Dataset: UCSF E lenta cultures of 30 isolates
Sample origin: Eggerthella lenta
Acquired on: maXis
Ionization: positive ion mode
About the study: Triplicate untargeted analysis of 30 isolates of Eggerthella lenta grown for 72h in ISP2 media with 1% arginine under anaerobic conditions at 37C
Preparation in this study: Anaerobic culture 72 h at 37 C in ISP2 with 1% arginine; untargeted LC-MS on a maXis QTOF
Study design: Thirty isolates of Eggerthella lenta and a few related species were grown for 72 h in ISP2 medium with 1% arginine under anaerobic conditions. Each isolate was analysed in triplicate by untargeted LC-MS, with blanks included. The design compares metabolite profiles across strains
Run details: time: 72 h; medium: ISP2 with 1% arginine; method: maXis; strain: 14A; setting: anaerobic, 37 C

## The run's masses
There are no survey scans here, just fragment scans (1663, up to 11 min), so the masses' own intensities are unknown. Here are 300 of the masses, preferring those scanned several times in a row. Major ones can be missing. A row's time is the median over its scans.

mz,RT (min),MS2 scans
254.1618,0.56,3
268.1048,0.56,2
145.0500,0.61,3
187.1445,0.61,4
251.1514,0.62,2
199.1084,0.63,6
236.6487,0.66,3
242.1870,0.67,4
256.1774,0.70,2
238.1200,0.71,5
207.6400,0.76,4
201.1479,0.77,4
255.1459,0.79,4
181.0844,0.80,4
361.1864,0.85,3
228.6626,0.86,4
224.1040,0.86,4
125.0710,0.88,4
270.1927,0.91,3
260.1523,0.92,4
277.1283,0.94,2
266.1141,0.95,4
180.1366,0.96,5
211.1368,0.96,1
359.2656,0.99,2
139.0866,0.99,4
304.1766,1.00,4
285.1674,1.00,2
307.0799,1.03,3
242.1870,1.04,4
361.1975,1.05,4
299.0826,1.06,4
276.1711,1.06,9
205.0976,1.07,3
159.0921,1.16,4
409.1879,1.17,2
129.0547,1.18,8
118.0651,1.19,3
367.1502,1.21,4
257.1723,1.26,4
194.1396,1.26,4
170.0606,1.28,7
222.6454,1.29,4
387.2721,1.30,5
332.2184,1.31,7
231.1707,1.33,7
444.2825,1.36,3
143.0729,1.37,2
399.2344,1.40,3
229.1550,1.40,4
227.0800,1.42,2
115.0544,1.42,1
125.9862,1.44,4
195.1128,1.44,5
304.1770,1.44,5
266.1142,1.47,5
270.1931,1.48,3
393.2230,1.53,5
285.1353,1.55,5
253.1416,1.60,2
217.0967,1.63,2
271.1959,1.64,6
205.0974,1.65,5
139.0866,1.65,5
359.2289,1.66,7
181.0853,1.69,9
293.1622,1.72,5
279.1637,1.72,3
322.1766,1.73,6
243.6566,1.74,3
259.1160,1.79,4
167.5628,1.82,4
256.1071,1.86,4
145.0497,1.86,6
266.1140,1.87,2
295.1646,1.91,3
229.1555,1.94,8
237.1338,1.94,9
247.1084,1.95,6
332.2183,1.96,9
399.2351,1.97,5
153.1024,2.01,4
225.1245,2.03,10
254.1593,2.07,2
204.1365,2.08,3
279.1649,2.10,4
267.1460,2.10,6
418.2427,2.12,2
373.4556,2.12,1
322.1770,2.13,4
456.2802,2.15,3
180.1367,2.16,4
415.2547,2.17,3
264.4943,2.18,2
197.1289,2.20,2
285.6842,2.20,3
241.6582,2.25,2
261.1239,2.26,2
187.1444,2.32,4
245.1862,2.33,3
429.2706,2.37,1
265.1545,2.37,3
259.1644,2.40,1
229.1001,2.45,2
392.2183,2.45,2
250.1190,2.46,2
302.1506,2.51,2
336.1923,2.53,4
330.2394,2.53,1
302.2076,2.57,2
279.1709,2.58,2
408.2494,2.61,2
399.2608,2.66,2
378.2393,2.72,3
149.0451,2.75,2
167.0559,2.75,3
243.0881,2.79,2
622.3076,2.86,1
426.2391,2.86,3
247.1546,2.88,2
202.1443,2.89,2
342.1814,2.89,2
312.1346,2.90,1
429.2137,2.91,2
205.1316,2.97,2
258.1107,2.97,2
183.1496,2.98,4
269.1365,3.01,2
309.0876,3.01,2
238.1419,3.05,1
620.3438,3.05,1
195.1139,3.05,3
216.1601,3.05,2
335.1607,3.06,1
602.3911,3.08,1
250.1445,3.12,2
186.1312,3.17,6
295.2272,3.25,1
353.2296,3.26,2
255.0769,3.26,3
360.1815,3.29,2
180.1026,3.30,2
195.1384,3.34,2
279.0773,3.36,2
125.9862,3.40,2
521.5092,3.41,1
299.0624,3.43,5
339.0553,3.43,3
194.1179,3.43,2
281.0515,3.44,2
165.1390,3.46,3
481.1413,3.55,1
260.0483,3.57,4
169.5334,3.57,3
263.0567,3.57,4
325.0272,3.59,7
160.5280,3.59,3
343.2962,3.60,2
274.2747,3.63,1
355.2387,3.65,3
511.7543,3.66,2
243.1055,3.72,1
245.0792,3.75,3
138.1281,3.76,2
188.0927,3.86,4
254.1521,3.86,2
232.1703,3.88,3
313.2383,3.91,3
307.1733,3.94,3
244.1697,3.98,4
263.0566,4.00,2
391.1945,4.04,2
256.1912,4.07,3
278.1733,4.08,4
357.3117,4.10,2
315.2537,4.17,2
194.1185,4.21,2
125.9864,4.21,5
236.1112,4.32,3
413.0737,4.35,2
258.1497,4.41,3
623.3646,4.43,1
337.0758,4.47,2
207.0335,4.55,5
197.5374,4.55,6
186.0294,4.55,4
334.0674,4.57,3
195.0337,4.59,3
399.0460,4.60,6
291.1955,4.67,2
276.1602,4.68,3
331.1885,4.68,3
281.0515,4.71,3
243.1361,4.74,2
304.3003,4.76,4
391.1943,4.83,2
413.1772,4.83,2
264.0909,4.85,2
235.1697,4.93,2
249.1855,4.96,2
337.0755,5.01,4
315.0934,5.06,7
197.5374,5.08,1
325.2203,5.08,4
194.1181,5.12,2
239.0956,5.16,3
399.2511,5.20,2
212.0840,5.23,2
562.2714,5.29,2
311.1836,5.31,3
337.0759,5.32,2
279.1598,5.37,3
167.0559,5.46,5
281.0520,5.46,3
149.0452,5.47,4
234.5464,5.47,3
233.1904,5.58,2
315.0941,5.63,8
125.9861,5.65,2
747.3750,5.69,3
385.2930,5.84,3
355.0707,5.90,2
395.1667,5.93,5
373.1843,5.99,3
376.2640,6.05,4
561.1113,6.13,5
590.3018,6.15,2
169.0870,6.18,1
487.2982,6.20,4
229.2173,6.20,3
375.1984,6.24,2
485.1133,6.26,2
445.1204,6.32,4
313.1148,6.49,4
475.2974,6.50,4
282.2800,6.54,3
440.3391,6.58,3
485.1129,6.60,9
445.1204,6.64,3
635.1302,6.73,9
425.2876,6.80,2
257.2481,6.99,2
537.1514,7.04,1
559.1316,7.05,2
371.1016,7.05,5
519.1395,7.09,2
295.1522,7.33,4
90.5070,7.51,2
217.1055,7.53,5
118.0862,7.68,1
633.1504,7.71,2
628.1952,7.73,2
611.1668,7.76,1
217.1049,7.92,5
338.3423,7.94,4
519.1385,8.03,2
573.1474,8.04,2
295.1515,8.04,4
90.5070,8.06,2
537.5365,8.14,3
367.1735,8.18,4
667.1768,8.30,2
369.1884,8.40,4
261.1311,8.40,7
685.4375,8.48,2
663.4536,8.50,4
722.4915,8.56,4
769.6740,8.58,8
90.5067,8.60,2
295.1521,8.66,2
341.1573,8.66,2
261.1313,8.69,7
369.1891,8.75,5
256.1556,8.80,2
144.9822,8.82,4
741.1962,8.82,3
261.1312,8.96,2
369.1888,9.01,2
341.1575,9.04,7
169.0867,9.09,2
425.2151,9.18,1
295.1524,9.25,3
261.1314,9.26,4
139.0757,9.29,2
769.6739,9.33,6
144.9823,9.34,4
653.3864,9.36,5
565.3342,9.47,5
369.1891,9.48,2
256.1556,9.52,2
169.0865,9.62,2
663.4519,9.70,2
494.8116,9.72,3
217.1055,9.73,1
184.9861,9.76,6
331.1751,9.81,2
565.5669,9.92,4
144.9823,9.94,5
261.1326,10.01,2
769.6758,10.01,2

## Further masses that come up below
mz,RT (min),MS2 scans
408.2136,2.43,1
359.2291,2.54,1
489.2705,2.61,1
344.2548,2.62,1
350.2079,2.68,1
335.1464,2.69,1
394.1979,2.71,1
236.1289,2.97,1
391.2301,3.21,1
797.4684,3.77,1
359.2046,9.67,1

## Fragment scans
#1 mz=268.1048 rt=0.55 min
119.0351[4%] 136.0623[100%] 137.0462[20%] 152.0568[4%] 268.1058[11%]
Likely Adenosine, Nc1ncnc2c1ncn2C1OC(CO)C(O)C1O (C10H13N5O4, [M+H]+).
Possible structures for C10H13N5O4 [M+H]+ (probability):
  Adenosine, Nc1ncnc2c1ncn2C1OC(CO)C(O)C1O, p=0.84
  something else, p=0.16

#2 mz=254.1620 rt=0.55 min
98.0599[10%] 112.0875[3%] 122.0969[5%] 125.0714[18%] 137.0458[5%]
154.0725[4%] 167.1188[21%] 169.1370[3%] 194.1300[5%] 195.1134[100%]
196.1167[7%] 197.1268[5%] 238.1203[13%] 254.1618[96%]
Tentatively Verpacamide A, NC(N)=NCCCC1NC(=O)C2CCCN2C1=O or a related isomer (C11H19N5O2, [M+H]+). Class: Carboxylic acids and derivatives.

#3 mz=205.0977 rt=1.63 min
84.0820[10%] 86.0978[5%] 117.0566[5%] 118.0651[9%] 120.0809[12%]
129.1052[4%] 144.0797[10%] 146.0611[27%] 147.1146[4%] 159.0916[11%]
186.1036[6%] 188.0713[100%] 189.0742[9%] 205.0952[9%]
Formula C11H12N2O2, ion [M+H]+. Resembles Tryptophan (NC(Cc1c[nH]c2ccccc12)C(=O)O) but not peak for peak; possibly an isomer. Could also be O=C(O)CNCc1c[nH]c2ccccc12.

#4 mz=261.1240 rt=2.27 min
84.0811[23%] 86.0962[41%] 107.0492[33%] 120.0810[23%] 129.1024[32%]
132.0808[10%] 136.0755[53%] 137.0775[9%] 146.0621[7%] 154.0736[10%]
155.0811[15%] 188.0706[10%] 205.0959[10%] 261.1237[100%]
Tentatively cyclo(tyrosyl-prolyl), O=C1NC(Cc2ccc(O)cc2)C(=O)N2CCCC12 or a related isomer (C14H16N2O3, [M+H]+).

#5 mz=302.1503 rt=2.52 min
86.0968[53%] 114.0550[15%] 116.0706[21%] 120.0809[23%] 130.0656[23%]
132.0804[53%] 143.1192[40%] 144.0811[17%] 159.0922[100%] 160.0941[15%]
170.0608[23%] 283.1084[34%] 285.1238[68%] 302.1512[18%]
[M+H]+ of C16H19N3O3; probably trp-pro, NC(Cc1c[nH]c2ccccc12)C(=O)N1CCCC1C(=O)O or a near isomer.

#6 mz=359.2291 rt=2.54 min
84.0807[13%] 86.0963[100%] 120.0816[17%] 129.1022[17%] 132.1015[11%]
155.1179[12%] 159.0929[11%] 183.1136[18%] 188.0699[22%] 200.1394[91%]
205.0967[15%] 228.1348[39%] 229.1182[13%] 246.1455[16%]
Tentatively Leu-Asn-Ile, CCC(C)C(NC(=O)C(CC(N)=O)NC(=O)C(N)CC(C)C)C(=O)O or a related isomer (C16H30N4O5, [M+H]+).

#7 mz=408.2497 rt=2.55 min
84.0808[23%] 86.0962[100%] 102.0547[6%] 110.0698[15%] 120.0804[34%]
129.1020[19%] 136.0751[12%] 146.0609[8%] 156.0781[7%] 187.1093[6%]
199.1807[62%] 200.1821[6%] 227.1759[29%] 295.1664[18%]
[M+H]+ of C21H33N3O5; probably Leu-Leu-Tyr, CC(C)CC(N)C(=O)NC(CC(C)C)C(=O)NC(Cc1ccc(O)cc1)C(=O)O or a near isomer.
Possible structures for C21H33N3O5 [M+H]+ (probability):
  Leu-Leu-Tyr, CC(C)CC(N)C(=O)NC(CC(C)C)C(=O)NC(Cc1ccc(O)cc1)C(=O)O, p=0.07
  Leu-Ile-Tyr, CCC(C)C(NC(=O)C(N)CC(C)C)C(=O)NC(Cc1ccc(O)cc1)C(=O)O, p=0.05
  Ile-Leu-Tyr, CCC(C)C(N)C(=O)NC(CC(C)C)C(=O)NC(Cc1ccc(O)cc1)C(=O)O, p=0.03
  something else, p=0.85

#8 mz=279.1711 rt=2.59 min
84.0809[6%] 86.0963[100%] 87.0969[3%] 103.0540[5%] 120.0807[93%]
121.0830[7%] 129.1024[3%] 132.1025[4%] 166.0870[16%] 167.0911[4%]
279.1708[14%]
Level 2: H-Leu-Phe-OH | C15H22N2O3 | [M+H]+ | CC(C)CC(N)C(=O)NC(Cc1ccccc1)C(=O)O Regioisomers cannot be ruled out by MS2.

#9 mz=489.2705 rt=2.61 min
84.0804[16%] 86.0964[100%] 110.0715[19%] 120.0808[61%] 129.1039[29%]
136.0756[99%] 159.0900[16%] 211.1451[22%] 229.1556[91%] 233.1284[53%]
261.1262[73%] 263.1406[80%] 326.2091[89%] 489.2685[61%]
Tentatively CC(C)CC(N)C(=O)N1CCCC1C(=O)NC(Cc1ccc(O)cc1)C(=O)N1CCCC1C(=O)O or a related isomer (C25H36N4O6, [M+H]+). Class: Polypeptides.

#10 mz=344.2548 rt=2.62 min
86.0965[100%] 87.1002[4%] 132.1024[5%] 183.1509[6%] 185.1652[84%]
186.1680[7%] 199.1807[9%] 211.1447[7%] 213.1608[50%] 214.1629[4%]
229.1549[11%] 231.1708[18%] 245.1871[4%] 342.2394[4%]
Tentatively Val-Leu-Ile, CCC(C)C(NC(=O)C(CC(C)C)NC(=O)C(N)C(C)C)C(=O)O or a related isomer (C17H33N3O4, [M+H]+).

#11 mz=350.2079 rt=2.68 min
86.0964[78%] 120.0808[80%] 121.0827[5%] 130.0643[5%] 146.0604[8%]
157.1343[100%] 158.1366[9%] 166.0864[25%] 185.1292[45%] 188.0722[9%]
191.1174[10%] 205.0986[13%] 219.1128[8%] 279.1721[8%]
Tentatively Ala-Leu-Phe, CC(C)CC(NC(=O)C(C)N)C(=O)NC(Cc1ccccc1)C(=O)O or a related isomer (C18H27N3O4, [M+H]+). Class: Polypeptides.
Possible structures for C18H27N3O4 [M+H]+ (probability):
  Ala-Leu-Phe, CC(C)CC(NC(=O)C(C)N)C(=O)NC(Cc1ccccc1)C(=O)O, p=0.40
  Ala-Ile-Phe, CCC(C)C(NC(=O)C(C)N)C(=O)NC(Cc1ccccc1)C(=O)O, p=0.04
  Ala-Phe-Leu, CC(C)CC(NC(=O)C(Cc1ccccc1)NC(=O)C(C)N)C(=O)O, p=0.03
  something else, p=0.53

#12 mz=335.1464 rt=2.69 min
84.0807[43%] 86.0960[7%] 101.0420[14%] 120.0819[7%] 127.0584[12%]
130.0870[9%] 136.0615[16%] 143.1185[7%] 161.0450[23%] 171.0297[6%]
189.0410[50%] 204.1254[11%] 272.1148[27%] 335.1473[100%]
[M+H]+ of C14H26N2O3S2; best candidate, uncertain: Lipoyllysine, NC(CCCCNC(=O)CCCCC1CCSS1)C(=O)O.
Possible structures for C14H26N2O3S2 [M+H]+ (probability):
  Lipoyllysine, NC(CCCCNC(=O)CCCCC1CCSS1)C(=O)O, p=0.57
  something else, p=0.43

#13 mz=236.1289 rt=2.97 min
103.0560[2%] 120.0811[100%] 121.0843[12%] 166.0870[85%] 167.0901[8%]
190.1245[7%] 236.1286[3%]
[M+H]+, C13H17NO3, CCCC(=O)NC(Cc1ccccc1)C(=O)O, Phe-C4:0 [level 2] Stereochemistry is not determined.

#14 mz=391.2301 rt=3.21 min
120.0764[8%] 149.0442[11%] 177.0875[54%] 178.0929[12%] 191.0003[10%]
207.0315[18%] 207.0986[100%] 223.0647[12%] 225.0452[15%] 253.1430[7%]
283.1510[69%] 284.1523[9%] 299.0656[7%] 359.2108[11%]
Likely Hexa(methoxymethyl)melamine, COCN(COC)c1nc(N(COC)COC)nc(N(COC)COC)n1 (C15H30N6O6, [M+H]+).
Possible structures for C15H30N6O6 [M+H]+ (probability):
  Hexa(methoxymethyl)melamine, COCN(COC)c1nc(N(COC)COC)nc(N(COC)COC)n1, p=0.83
  something else, p=0.17

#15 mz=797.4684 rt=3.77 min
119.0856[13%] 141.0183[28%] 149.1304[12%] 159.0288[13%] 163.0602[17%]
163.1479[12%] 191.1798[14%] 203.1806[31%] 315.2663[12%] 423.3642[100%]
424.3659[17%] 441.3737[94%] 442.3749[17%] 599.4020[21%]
Tentatively Soyasaponin III, CC1(C)CC(O)C2(C)CCC3(C)C(=CCC4C5(C)CCC(OC6OC(C(=O)O)C(O)C(O)C6OC6OC(CO)C(O)C(O)C6O)C(C)(CO)C5CCC43C)C2C1 or a related isomer (C42H68O14, [M+H]+).

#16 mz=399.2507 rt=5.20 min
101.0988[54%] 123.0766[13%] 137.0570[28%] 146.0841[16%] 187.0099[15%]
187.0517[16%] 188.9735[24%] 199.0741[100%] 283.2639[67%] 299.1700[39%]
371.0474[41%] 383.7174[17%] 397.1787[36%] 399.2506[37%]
[M+H]+ of C18H39O7P; best candidate, uncertain: Tri(butoxyethyl)phosphate, CCCCOCCOP(=O)(OCCOCCCC)OCCOCCCC. Much of the strong signal is not assigned to this ion.

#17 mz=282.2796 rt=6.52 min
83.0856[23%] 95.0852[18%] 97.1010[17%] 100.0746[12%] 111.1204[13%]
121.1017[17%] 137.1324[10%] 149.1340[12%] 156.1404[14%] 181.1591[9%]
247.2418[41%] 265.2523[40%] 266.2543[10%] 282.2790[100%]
Likely the lipid FA 18:1 amide (C18H35NO, [M+H]+).

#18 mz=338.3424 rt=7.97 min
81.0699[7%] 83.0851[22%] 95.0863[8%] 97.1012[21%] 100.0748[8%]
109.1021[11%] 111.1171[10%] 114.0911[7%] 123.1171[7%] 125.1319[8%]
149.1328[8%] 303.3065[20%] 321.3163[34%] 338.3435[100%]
Lipid FA 22:1 amide (C22H43NO, [M+H]+), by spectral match.

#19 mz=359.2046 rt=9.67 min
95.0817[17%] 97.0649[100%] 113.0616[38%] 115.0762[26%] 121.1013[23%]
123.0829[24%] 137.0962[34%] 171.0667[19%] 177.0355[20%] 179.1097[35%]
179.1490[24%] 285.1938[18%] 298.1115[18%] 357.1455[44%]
[M+H]+ of C22H30O2S; best candidate, uncertain: Salirasib, CC(C)=CCCC(C)=CCCC(C)=CCSc1ccccc1C(=O)O. Much of the strong signal is not assigned to this ion.

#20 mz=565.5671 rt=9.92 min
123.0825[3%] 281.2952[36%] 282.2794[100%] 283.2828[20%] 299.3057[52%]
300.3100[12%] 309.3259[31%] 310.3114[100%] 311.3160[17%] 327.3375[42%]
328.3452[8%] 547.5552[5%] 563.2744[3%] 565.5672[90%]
[M+H]+ of C36H72N2O2; probably N-[2-(hexadecanoylamino)ethyl]octadecanamide, CCCCCCCCCCCCCCCCCC(=O)NCCNC(=O)CCCCCCCCCCCCCCC or a near isomer. Class: Fatty Acyls.

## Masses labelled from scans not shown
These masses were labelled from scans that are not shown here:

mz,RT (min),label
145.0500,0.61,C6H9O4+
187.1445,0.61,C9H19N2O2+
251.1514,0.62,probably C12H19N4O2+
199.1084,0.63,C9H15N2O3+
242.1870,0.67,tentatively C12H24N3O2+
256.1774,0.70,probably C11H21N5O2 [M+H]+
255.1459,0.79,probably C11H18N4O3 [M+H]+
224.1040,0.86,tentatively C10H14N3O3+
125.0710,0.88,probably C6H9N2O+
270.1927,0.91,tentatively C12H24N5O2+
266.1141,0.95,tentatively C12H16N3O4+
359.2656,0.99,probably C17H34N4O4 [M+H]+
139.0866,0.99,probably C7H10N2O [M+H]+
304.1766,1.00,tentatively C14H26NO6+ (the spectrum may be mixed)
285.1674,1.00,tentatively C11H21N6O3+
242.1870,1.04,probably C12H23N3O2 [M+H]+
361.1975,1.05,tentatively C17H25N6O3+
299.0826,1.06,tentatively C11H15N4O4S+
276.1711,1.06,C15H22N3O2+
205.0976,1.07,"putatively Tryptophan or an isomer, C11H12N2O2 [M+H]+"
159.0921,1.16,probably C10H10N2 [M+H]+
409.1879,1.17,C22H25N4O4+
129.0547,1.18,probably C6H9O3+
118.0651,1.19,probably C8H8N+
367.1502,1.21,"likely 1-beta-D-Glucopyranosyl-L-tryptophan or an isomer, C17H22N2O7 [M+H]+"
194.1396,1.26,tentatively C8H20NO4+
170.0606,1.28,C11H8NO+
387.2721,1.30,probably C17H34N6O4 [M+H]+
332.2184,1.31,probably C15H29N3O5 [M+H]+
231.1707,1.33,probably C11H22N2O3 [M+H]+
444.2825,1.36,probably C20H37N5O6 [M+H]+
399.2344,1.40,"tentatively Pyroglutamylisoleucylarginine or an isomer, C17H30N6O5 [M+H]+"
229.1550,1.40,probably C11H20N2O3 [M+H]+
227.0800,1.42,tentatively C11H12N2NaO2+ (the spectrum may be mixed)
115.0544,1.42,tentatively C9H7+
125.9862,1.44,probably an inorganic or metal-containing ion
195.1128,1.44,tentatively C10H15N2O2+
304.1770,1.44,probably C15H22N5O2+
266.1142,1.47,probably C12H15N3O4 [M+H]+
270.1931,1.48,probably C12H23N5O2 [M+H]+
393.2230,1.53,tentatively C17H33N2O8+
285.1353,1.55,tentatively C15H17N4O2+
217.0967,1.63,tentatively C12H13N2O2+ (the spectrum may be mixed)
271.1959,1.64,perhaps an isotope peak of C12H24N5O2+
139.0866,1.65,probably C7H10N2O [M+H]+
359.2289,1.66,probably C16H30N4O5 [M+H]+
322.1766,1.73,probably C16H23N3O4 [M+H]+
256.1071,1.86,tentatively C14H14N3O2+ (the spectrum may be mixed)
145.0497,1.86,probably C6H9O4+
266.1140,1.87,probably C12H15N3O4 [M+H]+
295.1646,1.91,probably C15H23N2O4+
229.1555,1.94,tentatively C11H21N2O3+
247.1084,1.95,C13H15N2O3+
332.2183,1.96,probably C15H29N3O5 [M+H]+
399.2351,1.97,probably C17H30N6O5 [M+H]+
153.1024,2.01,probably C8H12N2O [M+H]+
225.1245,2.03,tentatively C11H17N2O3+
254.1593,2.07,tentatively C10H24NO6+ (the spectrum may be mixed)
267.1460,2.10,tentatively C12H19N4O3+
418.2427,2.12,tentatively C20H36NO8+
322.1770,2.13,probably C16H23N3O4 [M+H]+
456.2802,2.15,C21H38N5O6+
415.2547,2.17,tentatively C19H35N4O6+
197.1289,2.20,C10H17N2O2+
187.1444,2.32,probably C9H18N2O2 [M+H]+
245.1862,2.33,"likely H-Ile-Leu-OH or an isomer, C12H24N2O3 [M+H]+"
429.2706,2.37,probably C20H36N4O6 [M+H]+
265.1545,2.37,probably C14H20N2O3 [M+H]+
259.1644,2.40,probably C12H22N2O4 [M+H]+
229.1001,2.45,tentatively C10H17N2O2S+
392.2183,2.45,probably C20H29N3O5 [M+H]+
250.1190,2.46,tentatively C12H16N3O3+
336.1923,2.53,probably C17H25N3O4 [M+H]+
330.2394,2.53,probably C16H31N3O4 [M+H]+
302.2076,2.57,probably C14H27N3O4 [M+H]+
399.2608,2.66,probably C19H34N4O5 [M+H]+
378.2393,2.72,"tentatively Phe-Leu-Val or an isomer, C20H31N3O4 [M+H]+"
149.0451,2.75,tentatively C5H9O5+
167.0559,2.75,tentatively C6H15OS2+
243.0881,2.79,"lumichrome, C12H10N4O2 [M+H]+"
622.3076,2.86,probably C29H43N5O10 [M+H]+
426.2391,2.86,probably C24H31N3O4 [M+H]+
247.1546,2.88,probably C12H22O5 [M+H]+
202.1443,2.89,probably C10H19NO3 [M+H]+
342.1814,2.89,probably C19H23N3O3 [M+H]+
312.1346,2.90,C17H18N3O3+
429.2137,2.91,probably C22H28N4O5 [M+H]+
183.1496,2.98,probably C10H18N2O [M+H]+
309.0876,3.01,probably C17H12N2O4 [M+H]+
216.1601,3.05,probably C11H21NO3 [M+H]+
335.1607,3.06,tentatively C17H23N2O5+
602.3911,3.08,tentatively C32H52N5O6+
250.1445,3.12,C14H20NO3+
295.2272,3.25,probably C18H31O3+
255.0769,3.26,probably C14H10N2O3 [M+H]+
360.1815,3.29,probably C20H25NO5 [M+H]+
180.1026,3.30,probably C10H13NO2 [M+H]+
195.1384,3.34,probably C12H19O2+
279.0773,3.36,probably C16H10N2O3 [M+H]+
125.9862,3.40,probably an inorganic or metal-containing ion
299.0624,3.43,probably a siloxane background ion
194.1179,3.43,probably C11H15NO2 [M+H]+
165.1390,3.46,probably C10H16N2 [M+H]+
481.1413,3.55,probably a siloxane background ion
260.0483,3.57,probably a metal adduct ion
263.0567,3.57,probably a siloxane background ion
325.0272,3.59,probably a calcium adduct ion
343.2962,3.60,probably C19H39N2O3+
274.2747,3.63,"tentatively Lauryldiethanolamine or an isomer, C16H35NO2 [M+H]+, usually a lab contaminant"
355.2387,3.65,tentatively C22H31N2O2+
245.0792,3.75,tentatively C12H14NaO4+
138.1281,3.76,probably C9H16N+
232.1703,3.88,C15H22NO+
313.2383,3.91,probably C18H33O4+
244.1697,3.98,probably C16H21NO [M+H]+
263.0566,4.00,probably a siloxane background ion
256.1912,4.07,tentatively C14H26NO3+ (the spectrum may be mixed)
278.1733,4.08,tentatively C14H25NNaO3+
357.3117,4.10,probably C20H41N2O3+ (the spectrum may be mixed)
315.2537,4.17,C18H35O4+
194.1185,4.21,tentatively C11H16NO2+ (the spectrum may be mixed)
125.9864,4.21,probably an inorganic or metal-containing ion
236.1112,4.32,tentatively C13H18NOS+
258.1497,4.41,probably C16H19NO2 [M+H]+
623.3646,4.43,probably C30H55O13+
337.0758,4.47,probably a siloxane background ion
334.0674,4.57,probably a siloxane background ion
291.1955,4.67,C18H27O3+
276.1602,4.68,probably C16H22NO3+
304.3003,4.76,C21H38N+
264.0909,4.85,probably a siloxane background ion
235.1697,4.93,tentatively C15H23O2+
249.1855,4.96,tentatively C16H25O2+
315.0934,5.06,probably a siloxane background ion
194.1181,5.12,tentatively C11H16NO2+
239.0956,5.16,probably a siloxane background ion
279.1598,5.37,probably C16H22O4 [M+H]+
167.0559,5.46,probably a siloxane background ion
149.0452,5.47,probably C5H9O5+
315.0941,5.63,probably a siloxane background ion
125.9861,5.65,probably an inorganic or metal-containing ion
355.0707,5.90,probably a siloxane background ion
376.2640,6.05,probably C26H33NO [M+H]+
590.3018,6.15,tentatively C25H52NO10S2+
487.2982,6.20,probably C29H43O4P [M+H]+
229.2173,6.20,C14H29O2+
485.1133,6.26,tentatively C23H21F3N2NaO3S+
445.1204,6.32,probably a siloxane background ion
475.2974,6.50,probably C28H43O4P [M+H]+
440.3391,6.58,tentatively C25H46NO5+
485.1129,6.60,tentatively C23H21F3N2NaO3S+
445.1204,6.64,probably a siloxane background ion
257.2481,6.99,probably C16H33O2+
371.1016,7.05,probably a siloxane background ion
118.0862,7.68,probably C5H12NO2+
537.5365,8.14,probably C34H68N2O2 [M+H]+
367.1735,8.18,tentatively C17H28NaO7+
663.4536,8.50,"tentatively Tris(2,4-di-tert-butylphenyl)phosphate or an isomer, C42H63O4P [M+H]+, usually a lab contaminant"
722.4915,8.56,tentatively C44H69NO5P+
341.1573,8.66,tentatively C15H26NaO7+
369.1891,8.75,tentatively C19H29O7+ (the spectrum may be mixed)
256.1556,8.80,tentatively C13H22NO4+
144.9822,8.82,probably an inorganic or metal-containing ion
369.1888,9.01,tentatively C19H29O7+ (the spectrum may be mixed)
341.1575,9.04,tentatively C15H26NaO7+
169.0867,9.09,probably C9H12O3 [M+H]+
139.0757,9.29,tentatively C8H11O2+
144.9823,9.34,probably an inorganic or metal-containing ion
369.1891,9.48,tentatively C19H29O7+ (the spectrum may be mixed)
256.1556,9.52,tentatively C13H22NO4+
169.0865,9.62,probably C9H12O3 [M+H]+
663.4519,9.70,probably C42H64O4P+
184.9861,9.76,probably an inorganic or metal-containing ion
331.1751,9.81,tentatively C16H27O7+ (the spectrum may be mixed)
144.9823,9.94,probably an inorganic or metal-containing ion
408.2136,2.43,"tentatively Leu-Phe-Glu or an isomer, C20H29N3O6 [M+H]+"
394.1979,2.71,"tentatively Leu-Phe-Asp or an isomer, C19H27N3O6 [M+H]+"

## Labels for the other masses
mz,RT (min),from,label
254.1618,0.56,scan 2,"tentatively Verpacamide A or an isomer, C11H19N5O2 [M+H]+"
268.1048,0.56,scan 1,"likely Adenosine, C10H13N5O4 [M+H]+"
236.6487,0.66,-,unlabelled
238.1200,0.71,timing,probably [M+H-NH3]+ of the molecule that gives 255.1459 (C11H18N4O3)
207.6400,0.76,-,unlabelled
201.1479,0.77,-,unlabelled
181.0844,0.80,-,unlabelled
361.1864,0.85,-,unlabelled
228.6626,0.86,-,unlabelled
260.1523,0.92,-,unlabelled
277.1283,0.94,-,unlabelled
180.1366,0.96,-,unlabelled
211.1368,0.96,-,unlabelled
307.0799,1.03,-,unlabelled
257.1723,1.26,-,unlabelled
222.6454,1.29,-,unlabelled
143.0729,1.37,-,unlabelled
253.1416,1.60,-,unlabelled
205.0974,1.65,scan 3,"tentatively Tryptophan or an isomer, C11H12N2O2 [M+H]+"
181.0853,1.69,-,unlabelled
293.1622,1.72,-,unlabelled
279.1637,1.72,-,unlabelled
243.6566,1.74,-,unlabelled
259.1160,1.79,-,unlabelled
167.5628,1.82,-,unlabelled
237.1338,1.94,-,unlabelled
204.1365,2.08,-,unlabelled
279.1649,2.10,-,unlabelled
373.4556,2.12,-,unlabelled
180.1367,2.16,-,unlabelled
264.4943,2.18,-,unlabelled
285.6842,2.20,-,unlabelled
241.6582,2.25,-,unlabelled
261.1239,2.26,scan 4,"tentatively cyclo(tyrosyl-prolyl) or an isomer, C14H16N2O3 [M+H]+"
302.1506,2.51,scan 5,"likely trp-pro or an isomer, C16H19N3O3 [M+H]+"
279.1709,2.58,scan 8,"putatively H-Leu-Phe-OH or an isomer, C15H22N2O3 [M+H]+"
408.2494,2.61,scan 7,"likely Leu-Leu-Tyr or an isomer, C21H33N3O5 [M+H]+"
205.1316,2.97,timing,probably [M+Na]+ of the molecule that gives 183.1496 (C10H18N2O)
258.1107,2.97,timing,probably [M+Na]+ of the molecule that gives 236.1289 (putatively Phe-C4:0)
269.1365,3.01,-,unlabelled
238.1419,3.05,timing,probably [M+Na]+ of the molecule that gives 216.1601 (C11H21NO3)
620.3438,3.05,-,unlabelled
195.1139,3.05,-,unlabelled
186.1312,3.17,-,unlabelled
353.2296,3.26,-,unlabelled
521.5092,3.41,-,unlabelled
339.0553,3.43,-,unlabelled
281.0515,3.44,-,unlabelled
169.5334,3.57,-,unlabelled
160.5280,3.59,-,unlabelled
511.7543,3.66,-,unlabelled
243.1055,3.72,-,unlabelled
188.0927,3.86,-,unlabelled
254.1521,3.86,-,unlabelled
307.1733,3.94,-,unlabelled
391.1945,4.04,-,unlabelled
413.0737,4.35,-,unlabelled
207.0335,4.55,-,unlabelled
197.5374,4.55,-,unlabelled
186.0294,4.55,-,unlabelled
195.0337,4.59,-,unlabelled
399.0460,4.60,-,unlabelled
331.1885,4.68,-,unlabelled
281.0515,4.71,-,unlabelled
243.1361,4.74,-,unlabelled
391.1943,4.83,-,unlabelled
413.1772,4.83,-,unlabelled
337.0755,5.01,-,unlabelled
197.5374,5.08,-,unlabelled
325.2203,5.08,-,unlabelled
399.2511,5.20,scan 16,"tentatively Tri(butoxyethyl)phosphate, C18H39O7P [M+H]+ (the spectrum may be mixed), usually a lab contaminant"
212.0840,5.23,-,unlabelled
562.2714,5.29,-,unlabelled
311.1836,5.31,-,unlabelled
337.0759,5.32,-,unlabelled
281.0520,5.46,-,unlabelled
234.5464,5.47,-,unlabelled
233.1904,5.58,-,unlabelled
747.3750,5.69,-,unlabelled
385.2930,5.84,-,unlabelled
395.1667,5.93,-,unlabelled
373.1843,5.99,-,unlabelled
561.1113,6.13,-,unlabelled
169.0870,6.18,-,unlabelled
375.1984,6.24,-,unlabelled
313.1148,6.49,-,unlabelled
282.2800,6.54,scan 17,"likely FA 18:1 amide, C18H35NO [M+H]+, usually a lab contaminant"
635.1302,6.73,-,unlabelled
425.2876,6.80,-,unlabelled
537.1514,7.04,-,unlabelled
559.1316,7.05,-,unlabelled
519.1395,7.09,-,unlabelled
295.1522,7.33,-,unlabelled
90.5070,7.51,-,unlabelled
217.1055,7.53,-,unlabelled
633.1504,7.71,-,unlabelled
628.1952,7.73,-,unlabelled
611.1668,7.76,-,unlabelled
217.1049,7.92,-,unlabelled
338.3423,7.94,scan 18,"putatively FA 22:1 amide, C22H43NO [M+H]+, usually a lab contaminant"
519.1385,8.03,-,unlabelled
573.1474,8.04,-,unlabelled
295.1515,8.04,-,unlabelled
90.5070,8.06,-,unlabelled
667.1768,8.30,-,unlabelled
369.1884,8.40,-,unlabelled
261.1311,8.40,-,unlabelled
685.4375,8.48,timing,"probably [M+Na]+ of the molecule that gives 663.4536 (tentatively Tris(2,4-di-tert-butylphenyl)phosphate or an isomer), usually a lab contaminant"
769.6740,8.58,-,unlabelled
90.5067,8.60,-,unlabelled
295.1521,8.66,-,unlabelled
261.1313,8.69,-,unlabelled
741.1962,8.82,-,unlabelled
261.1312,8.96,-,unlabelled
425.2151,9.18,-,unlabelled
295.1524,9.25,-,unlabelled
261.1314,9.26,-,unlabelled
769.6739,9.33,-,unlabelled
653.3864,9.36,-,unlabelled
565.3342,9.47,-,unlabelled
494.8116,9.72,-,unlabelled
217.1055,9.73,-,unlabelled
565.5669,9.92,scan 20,"likely N-[2-(hexadecanoylamino)ethyl]octadecanamide or an isomer, C36H72N2O2 [M+H]+, usually a lab contaminant"
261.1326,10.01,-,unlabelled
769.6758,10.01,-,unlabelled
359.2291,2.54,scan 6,"tentatively Leu-Asn-Ile or an isomer, C16H30N4O5 [M+H]+"
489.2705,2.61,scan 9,"tentatively CC(C)CC(N)C(=O)N1CCCC1C(=O)NC(Cc1ccc(O)cc1)C(=O)N1CCCC1C(=O)O or an isomer, C25H36N4O6 [M+H]+"
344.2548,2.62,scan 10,"tentatively Val-Leu-Ile or an isomer, C17H33N3O4 [M+H]+"
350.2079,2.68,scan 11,"tentatively Ala-Leu-Phe or an isomer, C18H27N3O4 [M+H]+"
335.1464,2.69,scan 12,"tentatively Lipoyllysine, C14H26N2O3S2 [M+H]+"
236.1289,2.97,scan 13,"putatively Phe-C4:0, C13H17NO3 [M+H]+"
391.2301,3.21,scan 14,"likely Hexa(methoxymethyl)melamine, C15H30N6O6 [M+H]+, usually a lab contaminant"
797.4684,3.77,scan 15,"tentatively Soyasaponin III or an isomer, C42H68O14 [M+H]+"
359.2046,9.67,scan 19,"tentatively Salirasib, C22H30O2S [M+H]+ (the spectrum may be mixed)"

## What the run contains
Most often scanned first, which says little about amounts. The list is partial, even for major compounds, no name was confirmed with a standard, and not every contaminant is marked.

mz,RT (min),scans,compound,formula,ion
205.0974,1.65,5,tentatively Tryptophan or an isomer,C11H12N2O2,[M+H]+
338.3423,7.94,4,"putatively FA 22:1 amide, usually a lab contaminant",C22H43NO,[M+H]+
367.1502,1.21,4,likely 1-beta-D-Glucopyranosyl-L-tryptophan or an isomer,C17H22N2O7,[M+H]+
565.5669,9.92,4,"likely N-[2-(hexadecanoylamino)ethyl]octadecanamide or an isomer, usually a lab contaminant",C36H72N2O2,[M+H]+
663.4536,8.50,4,"tentatively Tris(2,4-di-tert-butylphenyl)phosphate or an isomer, usually a lab contaminant",C42H63O4P,[M+H]+
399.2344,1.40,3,tentatively Pyroglutamylisoleucylarginine or an isomer,C17H30N6O5,[M+H]+
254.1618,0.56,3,tentatively Verpacamide A or an isomer,C11H19N5O2,[M+H]+
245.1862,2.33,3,likely H-Ile-Leu-OH or an isomer,C12H24N2O3,[M+H]+
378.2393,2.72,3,tentatively Phe-Leu-Val or an isomer,C20H31N3O4,[M+H]+
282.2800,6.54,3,"likely FA 18:1 amide, usually a lab contaminant",C18H35NO,[M+H]+
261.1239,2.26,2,tentatively cyclo(tyrosyl-prolyl) or an isomer,C14H16N2O3,[M+H]+
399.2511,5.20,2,"tentatively Tri(butoxyethyl)phosphate (the spectrum may be mixed), usually a lab contaminant",C18H39O7P,[M+H]+
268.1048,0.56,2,likely Adenosine,C10H13N5O4,[M+H]+
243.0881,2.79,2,lumichrome,C12H10N4O2,[M+H]+
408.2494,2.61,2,likely Leu-Leu-Tyr or an isomer,C21H33N3O5,[M+H]+
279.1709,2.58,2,putatively H-Leu-Phe-OH or an isomer,C15H22N2O3,[M+H]+
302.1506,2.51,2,likely trp-pro or an isomer,C16H19N3O3,[M+H]+
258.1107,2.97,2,putatively Phe-C4:0,C13H17NO3,probably [M+Na]+
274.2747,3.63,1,"tentatively Lauryldiethanolamine or an isomer, usually a lab contaminant",C16H35NO2,[M+H]+
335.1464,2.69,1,tentatively Lipoyllysine,C14H26N2O3S2,[M+H]+
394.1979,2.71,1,tentatively Leu-Phe-Asp or an isomer,C19H27N3O6,[M+H]+
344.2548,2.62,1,tentatively Val-Leu-Ile or an isomer,C17H33N3O4,[M+H]+
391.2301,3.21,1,"likely Hexa(methoxymethyl)melamine, usually a lab contaminant",C15H30N6O6,[M+H]+
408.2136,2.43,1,tentatively Leu-Phe-Glu or an isomer,C20H29N3O6,[M+H]+
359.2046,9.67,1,tentatively Salirasib (the spectrum may be mixed),C22H30O2S,[M+H]+
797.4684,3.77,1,tentatively Soyasaponin III or an isomer,C42H68O14,[M+H]+
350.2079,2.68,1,tentatively Ala-Leu-Phe or an isomer,C18H27N3O4,[M+H]+
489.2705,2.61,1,tentatively CC(C)CC(N)C(=O)N1CCCC1C(=O)NC(Cc1ccc(O)cc1)C(=O)N1CCCC1C(=O)O or an isomer,C25H36N4O6,[M+H]+
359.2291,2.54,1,tentatively Leu-Asn-Ile or an isomer,C16H30N4O5,[M+H]+